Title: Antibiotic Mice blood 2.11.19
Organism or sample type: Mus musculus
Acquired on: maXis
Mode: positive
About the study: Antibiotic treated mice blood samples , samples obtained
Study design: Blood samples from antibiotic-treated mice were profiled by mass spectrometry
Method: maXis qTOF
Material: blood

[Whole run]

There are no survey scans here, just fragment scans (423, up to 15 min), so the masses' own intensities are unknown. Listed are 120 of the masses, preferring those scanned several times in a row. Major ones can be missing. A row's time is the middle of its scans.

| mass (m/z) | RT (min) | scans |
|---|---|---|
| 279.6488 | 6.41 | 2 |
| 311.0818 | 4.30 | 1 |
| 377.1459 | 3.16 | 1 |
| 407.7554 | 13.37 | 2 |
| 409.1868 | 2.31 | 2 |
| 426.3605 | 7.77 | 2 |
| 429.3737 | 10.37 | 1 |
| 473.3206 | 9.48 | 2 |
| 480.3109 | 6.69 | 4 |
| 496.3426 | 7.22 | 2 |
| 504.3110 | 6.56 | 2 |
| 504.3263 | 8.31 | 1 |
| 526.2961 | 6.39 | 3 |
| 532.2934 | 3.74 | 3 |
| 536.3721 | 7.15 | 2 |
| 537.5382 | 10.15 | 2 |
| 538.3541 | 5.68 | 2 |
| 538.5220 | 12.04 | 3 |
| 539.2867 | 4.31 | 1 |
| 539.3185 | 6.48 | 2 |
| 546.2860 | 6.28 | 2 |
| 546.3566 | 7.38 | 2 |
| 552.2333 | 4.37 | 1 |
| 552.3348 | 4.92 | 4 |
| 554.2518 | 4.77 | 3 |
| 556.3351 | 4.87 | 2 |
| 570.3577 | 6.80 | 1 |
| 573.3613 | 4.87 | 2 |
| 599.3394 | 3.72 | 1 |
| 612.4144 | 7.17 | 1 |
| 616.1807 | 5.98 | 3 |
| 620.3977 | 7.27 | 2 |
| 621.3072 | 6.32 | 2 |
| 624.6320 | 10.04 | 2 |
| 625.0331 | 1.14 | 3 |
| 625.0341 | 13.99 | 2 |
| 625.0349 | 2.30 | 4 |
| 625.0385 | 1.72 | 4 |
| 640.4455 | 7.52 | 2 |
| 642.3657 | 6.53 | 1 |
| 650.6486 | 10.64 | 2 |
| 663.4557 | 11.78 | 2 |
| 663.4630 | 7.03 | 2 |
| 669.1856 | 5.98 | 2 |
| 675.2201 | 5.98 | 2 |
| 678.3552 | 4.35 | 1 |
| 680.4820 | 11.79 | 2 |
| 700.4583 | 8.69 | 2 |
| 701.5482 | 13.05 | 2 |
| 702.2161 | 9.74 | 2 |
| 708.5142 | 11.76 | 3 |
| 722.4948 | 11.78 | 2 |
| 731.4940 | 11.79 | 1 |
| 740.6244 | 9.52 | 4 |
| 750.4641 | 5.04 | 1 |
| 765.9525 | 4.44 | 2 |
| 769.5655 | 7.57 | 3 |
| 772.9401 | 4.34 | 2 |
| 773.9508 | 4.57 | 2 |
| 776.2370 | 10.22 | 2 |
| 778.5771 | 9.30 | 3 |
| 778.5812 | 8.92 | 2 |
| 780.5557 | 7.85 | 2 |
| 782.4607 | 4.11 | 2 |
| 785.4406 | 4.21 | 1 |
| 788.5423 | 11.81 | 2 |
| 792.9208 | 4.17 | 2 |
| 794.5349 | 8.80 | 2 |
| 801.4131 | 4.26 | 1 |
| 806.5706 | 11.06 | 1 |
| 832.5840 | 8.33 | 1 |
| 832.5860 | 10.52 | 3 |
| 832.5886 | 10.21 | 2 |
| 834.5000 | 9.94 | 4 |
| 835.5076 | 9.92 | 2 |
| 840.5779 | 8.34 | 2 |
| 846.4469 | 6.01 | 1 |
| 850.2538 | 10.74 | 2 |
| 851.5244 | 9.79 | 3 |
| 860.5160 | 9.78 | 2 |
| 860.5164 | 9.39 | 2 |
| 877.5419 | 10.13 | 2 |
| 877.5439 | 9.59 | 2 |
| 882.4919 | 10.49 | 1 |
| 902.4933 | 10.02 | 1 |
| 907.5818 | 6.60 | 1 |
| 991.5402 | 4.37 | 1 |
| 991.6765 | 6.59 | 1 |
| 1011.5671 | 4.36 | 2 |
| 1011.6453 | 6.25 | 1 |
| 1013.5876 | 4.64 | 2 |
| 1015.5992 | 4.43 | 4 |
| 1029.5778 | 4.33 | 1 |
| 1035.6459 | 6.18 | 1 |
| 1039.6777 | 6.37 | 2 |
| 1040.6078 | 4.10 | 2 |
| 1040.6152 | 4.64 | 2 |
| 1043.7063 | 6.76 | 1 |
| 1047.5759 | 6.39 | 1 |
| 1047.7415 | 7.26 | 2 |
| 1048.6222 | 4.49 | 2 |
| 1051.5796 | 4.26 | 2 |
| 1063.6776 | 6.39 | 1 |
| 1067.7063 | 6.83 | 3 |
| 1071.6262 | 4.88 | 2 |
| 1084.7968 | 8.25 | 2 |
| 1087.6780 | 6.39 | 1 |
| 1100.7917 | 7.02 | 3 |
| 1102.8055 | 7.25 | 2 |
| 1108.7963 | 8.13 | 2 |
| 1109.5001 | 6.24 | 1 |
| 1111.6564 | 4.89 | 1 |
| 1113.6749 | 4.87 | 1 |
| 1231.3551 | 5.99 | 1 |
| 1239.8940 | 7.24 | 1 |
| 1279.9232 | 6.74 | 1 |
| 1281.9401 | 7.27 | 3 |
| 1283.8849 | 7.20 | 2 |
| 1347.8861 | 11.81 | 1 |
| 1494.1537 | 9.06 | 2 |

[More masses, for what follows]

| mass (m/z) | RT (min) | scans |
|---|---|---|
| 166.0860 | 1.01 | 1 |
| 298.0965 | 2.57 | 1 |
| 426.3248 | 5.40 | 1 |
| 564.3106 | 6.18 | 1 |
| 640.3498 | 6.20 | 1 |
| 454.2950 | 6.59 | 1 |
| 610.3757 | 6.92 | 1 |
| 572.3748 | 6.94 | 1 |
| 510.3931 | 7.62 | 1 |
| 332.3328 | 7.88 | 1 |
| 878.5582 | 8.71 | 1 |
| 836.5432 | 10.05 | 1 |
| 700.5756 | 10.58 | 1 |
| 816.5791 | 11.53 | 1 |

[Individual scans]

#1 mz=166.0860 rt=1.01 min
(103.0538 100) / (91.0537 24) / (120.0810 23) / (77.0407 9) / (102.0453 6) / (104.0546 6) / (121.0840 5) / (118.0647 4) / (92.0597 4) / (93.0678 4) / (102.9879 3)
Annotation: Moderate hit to Phenylalanine, NC(Cc1ccccc1)C(=O)O; C9H11NO2 as [M+H]+. The formula is firmer than the structure. Belongs to Organic acids and derivatives > Carboxylic acids and derivatives.
Assigned peaks: 120.0810 = C8H10N+ (CH2O2 lost); 118.0647 = C8H8N+ (CH4O2 lost); 103.0538 = C8H7+ (CH5NO2 lost); 91.0537 = C7H7+ (C2H5NO2 lost)

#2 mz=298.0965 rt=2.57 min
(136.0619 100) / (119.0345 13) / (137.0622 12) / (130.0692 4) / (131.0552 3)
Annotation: Likely 5'-methylthioadenosine, CSCC1OC(n2cnc3c(N)ncnc32)C(O)C1O (C11H15N5O3S, [M+H]+).
Assigned peaks: 137.0622 = C5H13O2S+; 136.0619 = C5H6N5+ protonated adenine; 130.0692 = C6H12NS+; 119.0345 = C5H3N4+
Candidates for C11H15N5O3S [M+H]+, with the chance of each: 5'-methylthioadenosine, CSCC1OC(n2cnc3c(N)ncnc32)C(O)C1O (73%); none of these (27%)

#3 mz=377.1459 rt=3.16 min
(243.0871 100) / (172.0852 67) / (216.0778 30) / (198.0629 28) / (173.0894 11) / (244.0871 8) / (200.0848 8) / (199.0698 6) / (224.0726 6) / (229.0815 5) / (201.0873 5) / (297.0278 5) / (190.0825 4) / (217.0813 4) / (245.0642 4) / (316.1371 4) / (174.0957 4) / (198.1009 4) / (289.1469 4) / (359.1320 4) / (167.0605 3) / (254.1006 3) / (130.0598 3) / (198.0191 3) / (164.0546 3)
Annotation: [M+H]+ of C17H20N4O6. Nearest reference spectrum Riboflavin, Cc1cc2nc3c(=O)[nH]c(=O)nc-3n(CC(O)C(O)C(O)CO)c2cc1C; the fit is partial, so an isomer is as likely. Class: Organoheterocyclic compounds / Pteridines and derivatives.
Assigned peaks: 244.0871 = C16H10N3+; 216.0778 = C11H10N3O2+

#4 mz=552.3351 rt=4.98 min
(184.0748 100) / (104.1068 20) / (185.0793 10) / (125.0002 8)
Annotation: A weak lead: LPC 18:2;O2, C26H50NO9P, [M+H]+.
Assigned peaks: 125.0002 = C2H6O4P+; 104.1068 = C5H14NO+

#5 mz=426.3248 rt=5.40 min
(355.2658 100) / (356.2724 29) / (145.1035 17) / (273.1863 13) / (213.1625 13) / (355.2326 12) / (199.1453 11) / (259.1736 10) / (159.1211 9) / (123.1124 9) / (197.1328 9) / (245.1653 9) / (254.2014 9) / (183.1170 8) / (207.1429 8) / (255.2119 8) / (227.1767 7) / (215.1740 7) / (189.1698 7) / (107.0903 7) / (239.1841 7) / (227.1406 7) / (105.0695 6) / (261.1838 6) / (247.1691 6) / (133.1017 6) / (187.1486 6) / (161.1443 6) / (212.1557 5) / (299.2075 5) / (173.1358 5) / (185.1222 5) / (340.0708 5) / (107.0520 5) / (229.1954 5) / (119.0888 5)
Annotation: [M+NH4]+ of C24H40O5; probably cholic acid, CC(CCC(=O)O)C1CCC2C3C(O)CC4CC(O)CCC4(C)C3CC(O)C12C or a near isomer. Class: Steroids and steroid derivatives.
Assigned peaks: 355.2658 = C24H35O2+; 229.1954 = C17H25+; 213.1625 = C16H21+; 197.1328 = C15H17+; 187.1486 = C14H19+; 183.1170 = C14H15+; 133.1017 = C10H13+; 105.0695 = C8H9+
Candidates for C24H40O5 [M+NH4]+, with the chance of each: cholic acid, CC(CCC(=O)O)C1CCC2C3C(O)CC4CC(O)CCC4(C)C3CC(O)C12C (28%); avicholic acid, CC(CCC(=O)O)C1C(O)CC2C3C(O)CC4CC(O)CCC4(C)C3CCC21C (7%); 1beta,3alpha,7alpha-Trihydroxy-5beta-cholan-24-oic Acid, CC(CCC(=O)O)C1CCC2C3C(O)CC4CC(O)CC(O)C4(C)C3CCC12C (6%); CC(C(=O)O)C(C)C1CCC2C3C(O)CC4CC(O)CCC4(C)C3CC(O)C12C (4%); none of these (55%)

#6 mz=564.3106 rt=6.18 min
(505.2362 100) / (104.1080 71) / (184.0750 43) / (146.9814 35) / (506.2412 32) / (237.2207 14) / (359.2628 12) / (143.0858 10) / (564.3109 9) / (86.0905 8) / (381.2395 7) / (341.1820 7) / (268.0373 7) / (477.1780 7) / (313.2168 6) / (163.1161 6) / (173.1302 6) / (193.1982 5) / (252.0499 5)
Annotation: Probably LPC 20:5, C28H48NO7P, as [M+Na]+.
Assigned peaks: 564.3109 = C28H48NNaO7P+ precursor; 505.2362 = C25H39NaO7P+ (C3H9N lost); 313.2168 = C21H29O2+; 146.9814 = C2H5NaO4P+; 143.0858 = C11H11+; 104.1080 = C5H14NO+

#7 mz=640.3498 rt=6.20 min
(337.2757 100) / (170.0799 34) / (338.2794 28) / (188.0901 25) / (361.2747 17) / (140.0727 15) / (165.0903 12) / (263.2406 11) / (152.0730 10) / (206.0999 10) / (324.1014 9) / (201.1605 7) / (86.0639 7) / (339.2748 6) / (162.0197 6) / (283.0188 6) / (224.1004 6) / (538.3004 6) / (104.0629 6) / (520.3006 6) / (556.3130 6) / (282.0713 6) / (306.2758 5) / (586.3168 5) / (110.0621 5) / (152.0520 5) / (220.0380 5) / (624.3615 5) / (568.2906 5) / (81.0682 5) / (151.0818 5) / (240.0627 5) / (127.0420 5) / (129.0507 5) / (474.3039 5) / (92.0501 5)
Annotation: [M+H]+ of C29H54NO12P; a weak lead is CCCCCC=CCC=CCCCCCCCC(=O)OCC(O)COP(=O)(O)OCCNCC1(O)OCC(O)C(O)C1O or something close to it. Class: Glycerophospholipids.
Assigned peaks: 586.3168 = C29H49NO9P+ (3 H2O lost); 568.2906 = C25H47NO11P+ (C4H8O lost); 474.3039 = C24H44NO8+; 361.2747 = C23H37O3+; 337.2757 = C21H37O3+; 240.0627 = C7H15NO6P+; 170.0799 = C8H12NO3+; 165.0903 = C10H13O2+; 92.0501 = C6H6N+
Candidates for C29H54NO12P [M+H]+, with the chance of each: CCCCCC=CCC=CCCCCCCCC(=O)OCC(O)COP(=O)(O)OCCNCC1(O)OCC(O)C(O)C1O (30%); CCCCCC=CCC=CCCCCCCCC(=O)OC(CO)COP(=O)(O)OCCNCC1(O)OCC(O)C(O)C1O (21%); Hexosyl LPE 18:2, CCCCCC=CCC=CCCCCCCCC(=O)OC(CO)COP(=O)(O)OCCNC1OC(CO)C(O)C(O)C1O (16%); none of these (33%)

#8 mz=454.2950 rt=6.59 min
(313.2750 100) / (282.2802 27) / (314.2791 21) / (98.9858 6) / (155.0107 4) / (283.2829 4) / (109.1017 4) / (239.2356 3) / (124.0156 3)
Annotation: Lipid: LPE 16:0 (C21H44NO7P, [M+H]+). Branching and the place of the chain on the backbone are not determined.
Assigned peaks: 313.2750 = C19H37O3+; 282.2802 = C18H36NO+; 155.0107 = C3H8O5P+

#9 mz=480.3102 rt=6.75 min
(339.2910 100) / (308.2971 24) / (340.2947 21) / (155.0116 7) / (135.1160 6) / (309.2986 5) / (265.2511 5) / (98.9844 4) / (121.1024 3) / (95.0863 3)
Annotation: Lipid: LPE 18:1 (C23H46NO7P, [M+H]+).
Assigned peaks: 339.2910 = C21H39O3+; 308.2971 = C20H38NO+; 265.2511 = C18H33O+; 135.1160 = C10H15+; 98.9844 = H4O4P+

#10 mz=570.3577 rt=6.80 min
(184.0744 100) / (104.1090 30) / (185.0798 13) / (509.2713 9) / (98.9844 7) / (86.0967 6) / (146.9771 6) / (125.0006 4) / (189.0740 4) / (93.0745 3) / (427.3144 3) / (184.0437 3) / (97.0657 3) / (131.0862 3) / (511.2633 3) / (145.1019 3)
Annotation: Probably LPC 22:5, C30H52NO7P, as [M+H]+.
Assigned peaks: 125.0006 = C2H6O4P+; 98.9844 = H4O4P+; 86.0967 = C5H12N+

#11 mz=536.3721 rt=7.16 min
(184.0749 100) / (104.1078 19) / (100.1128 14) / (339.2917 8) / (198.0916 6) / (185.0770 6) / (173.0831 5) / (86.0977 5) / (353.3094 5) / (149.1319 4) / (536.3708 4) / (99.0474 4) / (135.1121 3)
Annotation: [M+H]+ of LPC 19:1, C27H54NO7P (rule-based lipid annotation). The chain is known only by its carbons and double bonds.
Assigned peaks: 536.3708 = C27H55NO7P+ precursor; 339.2917 = C21H39O3+; 198.0916 = C13H12NO+; 149.1319 = C11H17+; 104.1078 = C5H14NO+; 100.1128 = C6H14N+; 86.0977 = C5H12N+

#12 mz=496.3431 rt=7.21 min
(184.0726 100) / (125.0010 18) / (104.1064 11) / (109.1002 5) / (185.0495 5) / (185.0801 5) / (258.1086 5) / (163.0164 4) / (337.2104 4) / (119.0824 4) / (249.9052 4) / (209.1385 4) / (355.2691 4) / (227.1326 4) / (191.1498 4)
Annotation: Lipid: LPC 16:0 (C24H50NO7P, [M+H]+).
Assigned peaks: 258.1086 = C8H21NO6P+; 185.0801 = C9H13O4+; 163.0164 = C5H8O4P+; 125.0010 = C2H6O4P+; 109.1002 = C8H13+; 104.1064 = C5H14NO+

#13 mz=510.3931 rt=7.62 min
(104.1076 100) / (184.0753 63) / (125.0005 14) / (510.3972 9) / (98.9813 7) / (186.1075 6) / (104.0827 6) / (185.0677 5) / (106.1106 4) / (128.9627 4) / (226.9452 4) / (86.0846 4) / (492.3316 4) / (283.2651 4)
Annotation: Probably LPC O-18:0, C26H56NO6P, as [M+H]+.
Assigned peaks: 510.3972 = C26H57NO6P+ precursor; 125.0005 = C2H6O4P+; 104.1076 = C5H14NO+

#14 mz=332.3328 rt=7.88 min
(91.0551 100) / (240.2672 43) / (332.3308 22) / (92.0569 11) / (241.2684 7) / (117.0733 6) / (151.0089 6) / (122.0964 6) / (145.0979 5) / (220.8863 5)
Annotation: Benzyl-dimethyl-tetradecylammonium, CCCCCCCCCCCCCC[N+](C)(C)Cc1ccccc1 or a close isomer (C23H42N, [M]+). Class: Benzene and substituted derivatives.
Assigned peaks: 332.3308 = C23H42N+ precursor; 240.2672 = C16H34N+ (C7H8 lost); 122.0964 = C8H12N+; 91.0551 = C7H7+

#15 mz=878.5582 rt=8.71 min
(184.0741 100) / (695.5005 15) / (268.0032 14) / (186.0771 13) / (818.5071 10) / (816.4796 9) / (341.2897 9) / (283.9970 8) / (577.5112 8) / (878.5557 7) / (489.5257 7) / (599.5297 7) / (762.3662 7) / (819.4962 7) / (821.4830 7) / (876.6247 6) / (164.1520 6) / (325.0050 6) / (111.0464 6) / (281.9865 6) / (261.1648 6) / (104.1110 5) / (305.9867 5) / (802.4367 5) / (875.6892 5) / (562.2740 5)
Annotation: [M+H-H2O]+ of C48H82NO12P; a weak lead is CCC=CCC=CCC=CCC=CCCCCCCC(=O)OCC(COP(=O)([O-])OCC[N+](C)(C)C)OC(=O)CCCC=CCC1C(O)CC(O)OC1C=CC(O)CCCCC or something close to it.
Assigned peaks: 878.5557 = C48H81NO11P+ precursor; 816.4796 = C45H71NO10P+; 562.2740 = C26H45NO10P+; 283.9970 = C10H7NO7P+; 261.1648 = C20H21+

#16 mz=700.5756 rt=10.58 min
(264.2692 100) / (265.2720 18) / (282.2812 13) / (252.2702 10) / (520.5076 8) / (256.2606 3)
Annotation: HexCer 18:1;O2/16:0, C40H77NO8, [M+H]+; hexosylceramide by its class-specific fragments.
Assigned peaks: 520.5076 = C34H66NO2+; 282.2812 = C18H36NO+; 264.2692 = C18H34N+; 252.2702 = C17H34N+

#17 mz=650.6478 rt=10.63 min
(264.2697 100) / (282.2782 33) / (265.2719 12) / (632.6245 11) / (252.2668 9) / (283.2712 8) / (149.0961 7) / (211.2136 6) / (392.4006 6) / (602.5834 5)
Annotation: Lipid: Cer 18:1;O2/24:0 (C42H83NO3, [M+H]+).
Assigned peaks: 602.5834 = C40H76NO2+; 282.2782 = C18H36NO+; 264.2697 = C18H34N+; 252.2668 = C17H34N+; 149.0961 = C10H13O+

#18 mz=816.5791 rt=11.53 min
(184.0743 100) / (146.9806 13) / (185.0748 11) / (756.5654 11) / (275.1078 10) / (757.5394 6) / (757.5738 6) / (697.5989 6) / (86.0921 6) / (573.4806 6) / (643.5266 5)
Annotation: Probably PC 36:3;O2, C44H82NO10P, as [M+H]+.
Assigned peaks: 757.5738 = C43H82O8P+ (CHNO2 lost); 757.5394 = C42H78O9P+ (C2H5NO lost); 697.5989 = C42H81O7+; 275.1078 = C19H15O2+

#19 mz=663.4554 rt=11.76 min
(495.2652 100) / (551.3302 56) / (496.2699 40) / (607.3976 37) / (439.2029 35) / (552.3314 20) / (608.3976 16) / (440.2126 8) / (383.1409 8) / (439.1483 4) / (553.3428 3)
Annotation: [M+H]+ of Tris(2,4-di-tert-butylphenyl)phosphate (C42H63O4P); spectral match. CC(C)(C)c1ccc(OP(=O)(Oc2ccc(C(C)(C)C)cc2C(C)(C)C)Oc2ccc(C(C)(C)C)cc2C(C)(C)C)c(C(C)(C)C)c1. (Organic acids and derivatives / Organic phosphoric acids and derivatives).
Assigned peaks: 551.3302 = C34H48O4P+; 495.2652 = C30H40O4P+; 439.2029 = C26H32O4P+; 383.1409 = C22H24O4P+

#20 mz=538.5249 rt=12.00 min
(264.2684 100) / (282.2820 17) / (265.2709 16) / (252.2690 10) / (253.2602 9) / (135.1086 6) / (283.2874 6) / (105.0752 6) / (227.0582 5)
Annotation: ceramide; Cer 18:1;O2/16:0; C34H67NO3; [M+H]+. Double-bond positions are not determined.
Assigned peaks: 264.2684 = C18H34N+; 252.2690 = C17H34N+

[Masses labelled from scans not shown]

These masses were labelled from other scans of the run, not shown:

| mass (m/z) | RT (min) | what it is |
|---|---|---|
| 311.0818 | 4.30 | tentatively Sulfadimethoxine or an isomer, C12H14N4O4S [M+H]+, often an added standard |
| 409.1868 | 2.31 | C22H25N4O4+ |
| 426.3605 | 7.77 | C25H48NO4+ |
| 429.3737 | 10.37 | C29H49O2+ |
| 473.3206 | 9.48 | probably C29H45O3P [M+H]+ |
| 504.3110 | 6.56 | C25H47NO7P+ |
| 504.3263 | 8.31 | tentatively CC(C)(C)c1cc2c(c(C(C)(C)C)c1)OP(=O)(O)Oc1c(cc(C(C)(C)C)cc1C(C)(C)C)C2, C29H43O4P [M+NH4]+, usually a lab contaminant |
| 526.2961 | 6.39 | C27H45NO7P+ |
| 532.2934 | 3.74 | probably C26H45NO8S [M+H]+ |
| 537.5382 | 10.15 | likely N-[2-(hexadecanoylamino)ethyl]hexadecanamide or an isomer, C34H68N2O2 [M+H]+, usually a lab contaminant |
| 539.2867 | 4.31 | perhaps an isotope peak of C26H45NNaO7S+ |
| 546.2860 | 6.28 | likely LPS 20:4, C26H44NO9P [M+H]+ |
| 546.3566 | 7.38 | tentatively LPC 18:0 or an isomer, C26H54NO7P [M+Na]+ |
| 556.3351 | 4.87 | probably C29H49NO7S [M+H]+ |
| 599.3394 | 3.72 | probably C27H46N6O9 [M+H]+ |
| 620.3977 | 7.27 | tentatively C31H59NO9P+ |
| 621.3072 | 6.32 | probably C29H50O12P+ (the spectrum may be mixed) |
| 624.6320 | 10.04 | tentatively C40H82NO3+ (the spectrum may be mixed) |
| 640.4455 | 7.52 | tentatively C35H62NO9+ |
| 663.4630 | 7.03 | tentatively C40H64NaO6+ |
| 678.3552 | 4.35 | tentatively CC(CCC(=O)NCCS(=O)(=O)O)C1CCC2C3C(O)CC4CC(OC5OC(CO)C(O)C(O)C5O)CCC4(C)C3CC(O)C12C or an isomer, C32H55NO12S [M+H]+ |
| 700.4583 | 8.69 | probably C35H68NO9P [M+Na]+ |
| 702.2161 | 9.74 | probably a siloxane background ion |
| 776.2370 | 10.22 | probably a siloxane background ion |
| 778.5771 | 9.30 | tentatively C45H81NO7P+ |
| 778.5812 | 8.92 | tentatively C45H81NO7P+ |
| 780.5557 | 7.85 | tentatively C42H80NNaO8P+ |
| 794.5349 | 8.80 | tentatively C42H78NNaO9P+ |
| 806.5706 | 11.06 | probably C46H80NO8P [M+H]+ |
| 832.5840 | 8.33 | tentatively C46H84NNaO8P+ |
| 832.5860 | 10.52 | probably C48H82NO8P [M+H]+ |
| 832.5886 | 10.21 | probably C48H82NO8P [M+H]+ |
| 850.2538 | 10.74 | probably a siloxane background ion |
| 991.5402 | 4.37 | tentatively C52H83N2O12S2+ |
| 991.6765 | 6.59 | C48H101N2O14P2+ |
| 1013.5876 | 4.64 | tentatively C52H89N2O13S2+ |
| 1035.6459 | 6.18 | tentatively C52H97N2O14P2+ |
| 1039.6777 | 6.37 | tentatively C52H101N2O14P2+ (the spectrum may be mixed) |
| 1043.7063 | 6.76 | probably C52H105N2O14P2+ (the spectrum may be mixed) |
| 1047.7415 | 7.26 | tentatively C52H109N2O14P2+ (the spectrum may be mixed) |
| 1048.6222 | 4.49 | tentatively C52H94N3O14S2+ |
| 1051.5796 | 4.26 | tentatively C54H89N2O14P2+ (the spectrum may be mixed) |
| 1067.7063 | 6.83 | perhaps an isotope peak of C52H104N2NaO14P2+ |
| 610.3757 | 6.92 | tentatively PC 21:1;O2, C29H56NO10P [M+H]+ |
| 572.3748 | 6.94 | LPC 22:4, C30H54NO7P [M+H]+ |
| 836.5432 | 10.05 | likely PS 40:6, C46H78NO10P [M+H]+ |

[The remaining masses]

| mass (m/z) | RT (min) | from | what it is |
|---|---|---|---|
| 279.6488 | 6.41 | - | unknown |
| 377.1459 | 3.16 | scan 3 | tentatively Riboflavin or an isomer, C17H20N4O6 [M+H]+ |
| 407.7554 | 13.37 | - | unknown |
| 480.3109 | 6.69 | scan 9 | LPE 18:1, C23H46NO7P [M+H]+ |
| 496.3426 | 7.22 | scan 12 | LPC 16:0, C24H50NO7P [M+H]+ |
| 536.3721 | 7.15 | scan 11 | LPC 19:1, C27H54NO7P [M+H]+ |
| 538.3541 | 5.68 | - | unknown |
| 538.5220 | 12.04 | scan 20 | Cer 18:1;O2/16:0, C34H67NO3 [M+H]+ |
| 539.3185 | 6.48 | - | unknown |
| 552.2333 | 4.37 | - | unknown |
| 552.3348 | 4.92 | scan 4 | tentatively LPC 18:2;O2, C26H50NO9P [M+H]+ |
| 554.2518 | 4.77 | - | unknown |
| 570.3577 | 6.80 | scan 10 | likely LPC 22:5, C30H52NO7P [M+H]+ |
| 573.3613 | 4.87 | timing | probably [M+NH4]+ of the molecule that gives 556.3351 (C29H49NO7S) |
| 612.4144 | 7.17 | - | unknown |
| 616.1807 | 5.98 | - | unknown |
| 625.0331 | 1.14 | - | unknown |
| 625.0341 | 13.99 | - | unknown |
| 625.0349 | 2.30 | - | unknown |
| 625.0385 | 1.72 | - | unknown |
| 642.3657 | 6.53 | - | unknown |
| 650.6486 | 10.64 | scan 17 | Cer 18:1;O2/24:0, C42H83NO3 [M+H]+ |
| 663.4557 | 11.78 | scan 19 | putatively Tris(2,4-di-tert-butylphenyl)phosphate, C42H63O4P [M+H]+, usually a lab contaminant |
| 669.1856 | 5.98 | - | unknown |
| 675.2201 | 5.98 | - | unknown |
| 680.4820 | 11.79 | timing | probably [M+NH4]+ of the molecule that gives 663.4557 (putatively Tris(2,4-di-tert-butylphenyl)phosphate), usually a lab contaminant |
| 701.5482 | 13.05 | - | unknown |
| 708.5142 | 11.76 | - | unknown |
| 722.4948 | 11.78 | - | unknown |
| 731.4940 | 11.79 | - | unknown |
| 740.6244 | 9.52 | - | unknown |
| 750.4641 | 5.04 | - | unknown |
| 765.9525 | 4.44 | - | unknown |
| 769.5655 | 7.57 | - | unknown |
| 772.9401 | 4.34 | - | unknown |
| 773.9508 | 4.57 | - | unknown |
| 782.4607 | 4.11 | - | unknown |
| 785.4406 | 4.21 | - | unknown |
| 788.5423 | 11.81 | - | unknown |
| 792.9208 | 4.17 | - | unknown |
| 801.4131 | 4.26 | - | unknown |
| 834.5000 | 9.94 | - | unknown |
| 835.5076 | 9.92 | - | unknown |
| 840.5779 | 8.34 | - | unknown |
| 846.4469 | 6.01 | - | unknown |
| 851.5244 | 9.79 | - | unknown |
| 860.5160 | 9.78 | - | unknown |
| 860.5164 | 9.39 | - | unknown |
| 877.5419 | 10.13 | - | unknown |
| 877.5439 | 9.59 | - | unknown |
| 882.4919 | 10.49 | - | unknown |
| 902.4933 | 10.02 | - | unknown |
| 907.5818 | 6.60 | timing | probably [2M+H]+ of the molecule that gives 454.2950 (LPE 16:0) |
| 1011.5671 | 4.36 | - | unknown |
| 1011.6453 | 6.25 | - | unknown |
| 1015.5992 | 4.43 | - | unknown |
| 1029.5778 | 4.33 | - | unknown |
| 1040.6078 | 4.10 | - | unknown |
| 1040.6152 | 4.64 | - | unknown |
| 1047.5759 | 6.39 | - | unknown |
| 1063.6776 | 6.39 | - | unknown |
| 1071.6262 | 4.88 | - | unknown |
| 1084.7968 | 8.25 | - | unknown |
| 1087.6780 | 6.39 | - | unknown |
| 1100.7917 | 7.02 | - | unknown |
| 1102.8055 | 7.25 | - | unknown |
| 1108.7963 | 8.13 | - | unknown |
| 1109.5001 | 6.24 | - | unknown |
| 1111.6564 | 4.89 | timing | probably [2M+H]+ of the molecule that gives 556.3351 (C29H49NO7S) |
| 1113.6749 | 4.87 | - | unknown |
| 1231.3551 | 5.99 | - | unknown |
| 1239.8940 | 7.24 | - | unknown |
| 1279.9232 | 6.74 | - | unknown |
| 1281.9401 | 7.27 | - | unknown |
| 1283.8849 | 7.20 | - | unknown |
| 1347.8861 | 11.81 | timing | probably [2M+Na]+ of the molecule that gives 663.4557 (putatively Tris(2,4-di-tert-butylphenyl)phosphate), usually a lab contaminant |
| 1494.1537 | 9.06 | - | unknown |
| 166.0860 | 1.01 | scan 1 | tentatively Phenylalanine or an isomer, C9H11NO2 [M+H]+ |
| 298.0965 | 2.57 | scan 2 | likely 5'-methylthioadenosine, C11H15N5O3S [M+H]+ |
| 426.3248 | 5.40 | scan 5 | likely cholic acid or an isomer, C24H40O5 [M+NH4]+ |
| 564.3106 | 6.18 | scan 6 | likely LPC 20:5, C28H48NO7P [M+Na]+ |
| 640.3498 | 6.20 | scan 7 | tentatively CCCCCC=CCC=CCCCCCCCC(=O)OCC(O)COP(=O)(O)OCCNCC1(O)OCC(O)C(O)C1O or an isomer, C29H54NO12P [M+H]+ |
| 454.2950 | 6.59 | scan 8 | LPE 16:0, C21H44NO7P [M+H]+ |
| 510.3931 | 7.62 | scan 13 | likely LPC O-18:0, C26H56NO6P [M+H]+ |
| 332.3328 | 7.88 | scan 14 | Benzyl-dimethyl-tetradecylammonium or an isomer, C23H42N [M]+, usually a lab contaminant |
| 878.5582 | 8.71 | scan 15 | tentatively CCC=CCC=CCC=CCC=CCCCCCCC(=O)OCC(COP(=O)([O-])OCC[N+](C)(C)C)OC(=O)CCCC=CCC1C(O)CC(O)OC1C=CC(O)CCCCC or an isomer, C48H82NO12P [M+H-H2O]+ |
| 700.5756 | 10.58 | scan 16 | HexCer 18:1;O2/16:0, C40H77NO8 [M+H]+ |
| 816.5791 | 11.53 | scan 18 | likely PC 36:3;O2, C44H82NO10P [M+H]+ |

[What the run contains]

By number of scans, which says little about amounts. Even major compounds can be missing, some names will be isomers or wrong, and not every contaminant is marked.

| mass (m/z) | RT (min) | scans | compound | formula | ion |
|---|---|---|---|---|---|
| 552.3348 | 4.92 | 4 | tentatively LPC 18:2;O2 | C26H50NO9P | [M+H]+ |
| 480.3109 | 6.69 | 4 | LPE 18:1 | C23H46NO7P | [M+H]+ |
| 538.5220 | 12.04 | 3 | Cer 18:1;O2/16:0 | C34H67NO3 | [M+H]+ |
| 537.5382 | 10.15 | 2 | likely N-[2-(hexadecanoylamino)ethyl]hexadecanamide or an isomer, usually a lab contaminant | C34H68N2O2 | [M+H]+ |
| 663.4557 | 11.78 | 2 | putatively Tris(2,4-di-tert-butylphenyl)phosphate, usually a lab contaminant | C42H63O4P | [M+H]+ |
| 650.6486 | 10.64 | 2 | Cer 18:1;O2/24:0 | C42H83NO3 | [M+H]+ |
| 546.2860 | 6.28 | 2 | likely LPS 20:4 | C26H44NO9P | [M+H]+ |
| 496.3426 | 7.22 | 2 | LPC 16:0 | C24H50NO7P | [M+H]+ |
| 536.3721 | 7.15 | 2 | LPC 19:1 | C27H54NO7P | [M+H]+ |
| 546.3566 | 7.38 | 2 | tentatively LPC 18:0 or an isomer | C26H54NO7P | [M+Na]+ |
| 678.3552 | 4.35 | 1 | tentatively CC(CCC(=O)NCCS(=O)(=O)O)C1CCC2C3C(O)CC4CC(OC5OC(CO)C(O)C(O)C5O)CCC4(C)C3CC(O)C12C or an isomer | C32H55NO12S | [M+H]+ |
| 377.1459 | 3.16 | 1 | tentatively Riboflavin or an isomer | C17H20N4O6 | [M+H]+ |
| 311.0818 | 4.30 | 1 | tentatively Sulfadimethoxine or an isomer, often an added standard | C12H14N4O4S | [M+H]+ |
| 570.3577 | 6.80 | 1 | likely LPC 22:5 | C30H52NO7P | [M+H]+ |
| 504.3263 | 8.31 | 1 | tentatively CC(C)(C)c1cc2c(c(C(C)(C)C)c1)OP(=O)(O)Oc1c(cc(C(C)(C)C)cc1C(C)(C)C)C2, usually a lab contaminant | C29H43O4P | [M+NH4]+ |
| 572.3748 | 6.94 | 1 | LPC 22:4 | C30H54NO7P | [M+H]+ |
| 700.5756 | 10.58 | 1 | HexCer 18:1;O2/16:0 | C40H77NO8 | [M+H]+ |
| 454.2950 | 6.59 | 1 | LPE 16:0 | C21H44NO7P | [M+H]+ |
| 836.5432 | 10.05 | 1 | likely PS 40:6 | C46H78NO10P | [M+H]+ |
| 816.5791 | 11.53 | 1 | likely PC 36:3;O2 | C44H82NO10P | [M+H]+ |
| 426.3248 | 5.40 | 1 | likely cholic acid or an isomer | C24H40O5 | [M+NH4]+ |
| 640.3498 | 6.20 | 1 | tentatively CCCCCC=CCC=CCCCCCCCC(=O)OCC(O)COP(=O)(O)OCCNCC1(O)OCC(O)C(O)C1O or an isomer | C29H54NO12P | [M+H]+ |
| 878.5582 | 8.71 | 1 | tentatively CCC=CCC=CCC=CCC=CCCCCCCC(=O)OCC(COP(=O)([O-])OCC[N+](C)(C)C)OC(=O)CCCC=CCC1C(O)CC(O)OC1C=CC(O)CCCCC or an isomer | C48H82NO12P | [M+H-H2O]+ |
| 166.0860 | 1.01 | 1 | tentatively Phenylalanine or an isomer | C9H11NO2 | [M+H]+ |
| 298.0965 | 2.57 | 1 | likely 5'-methylthioadenosine | C11H15N5O3S | [M+H]+ |
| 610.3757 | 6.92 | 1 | tentatively PC 21:1;O2 | C29H56NO10P | [M+H]+ |
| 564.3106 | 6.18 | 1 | likely LPC 20:5 | C28H48NO7P | [M+Na]+ |
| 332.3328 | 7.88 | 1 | Benzyl-dimethyl-tetradecylammonium or an isomer, usually a lab contaminant | C23H42N | [M]+ |
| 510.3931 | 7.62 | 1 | likely LPC O-18:0 | C26H56NO6P | [M+H]+ |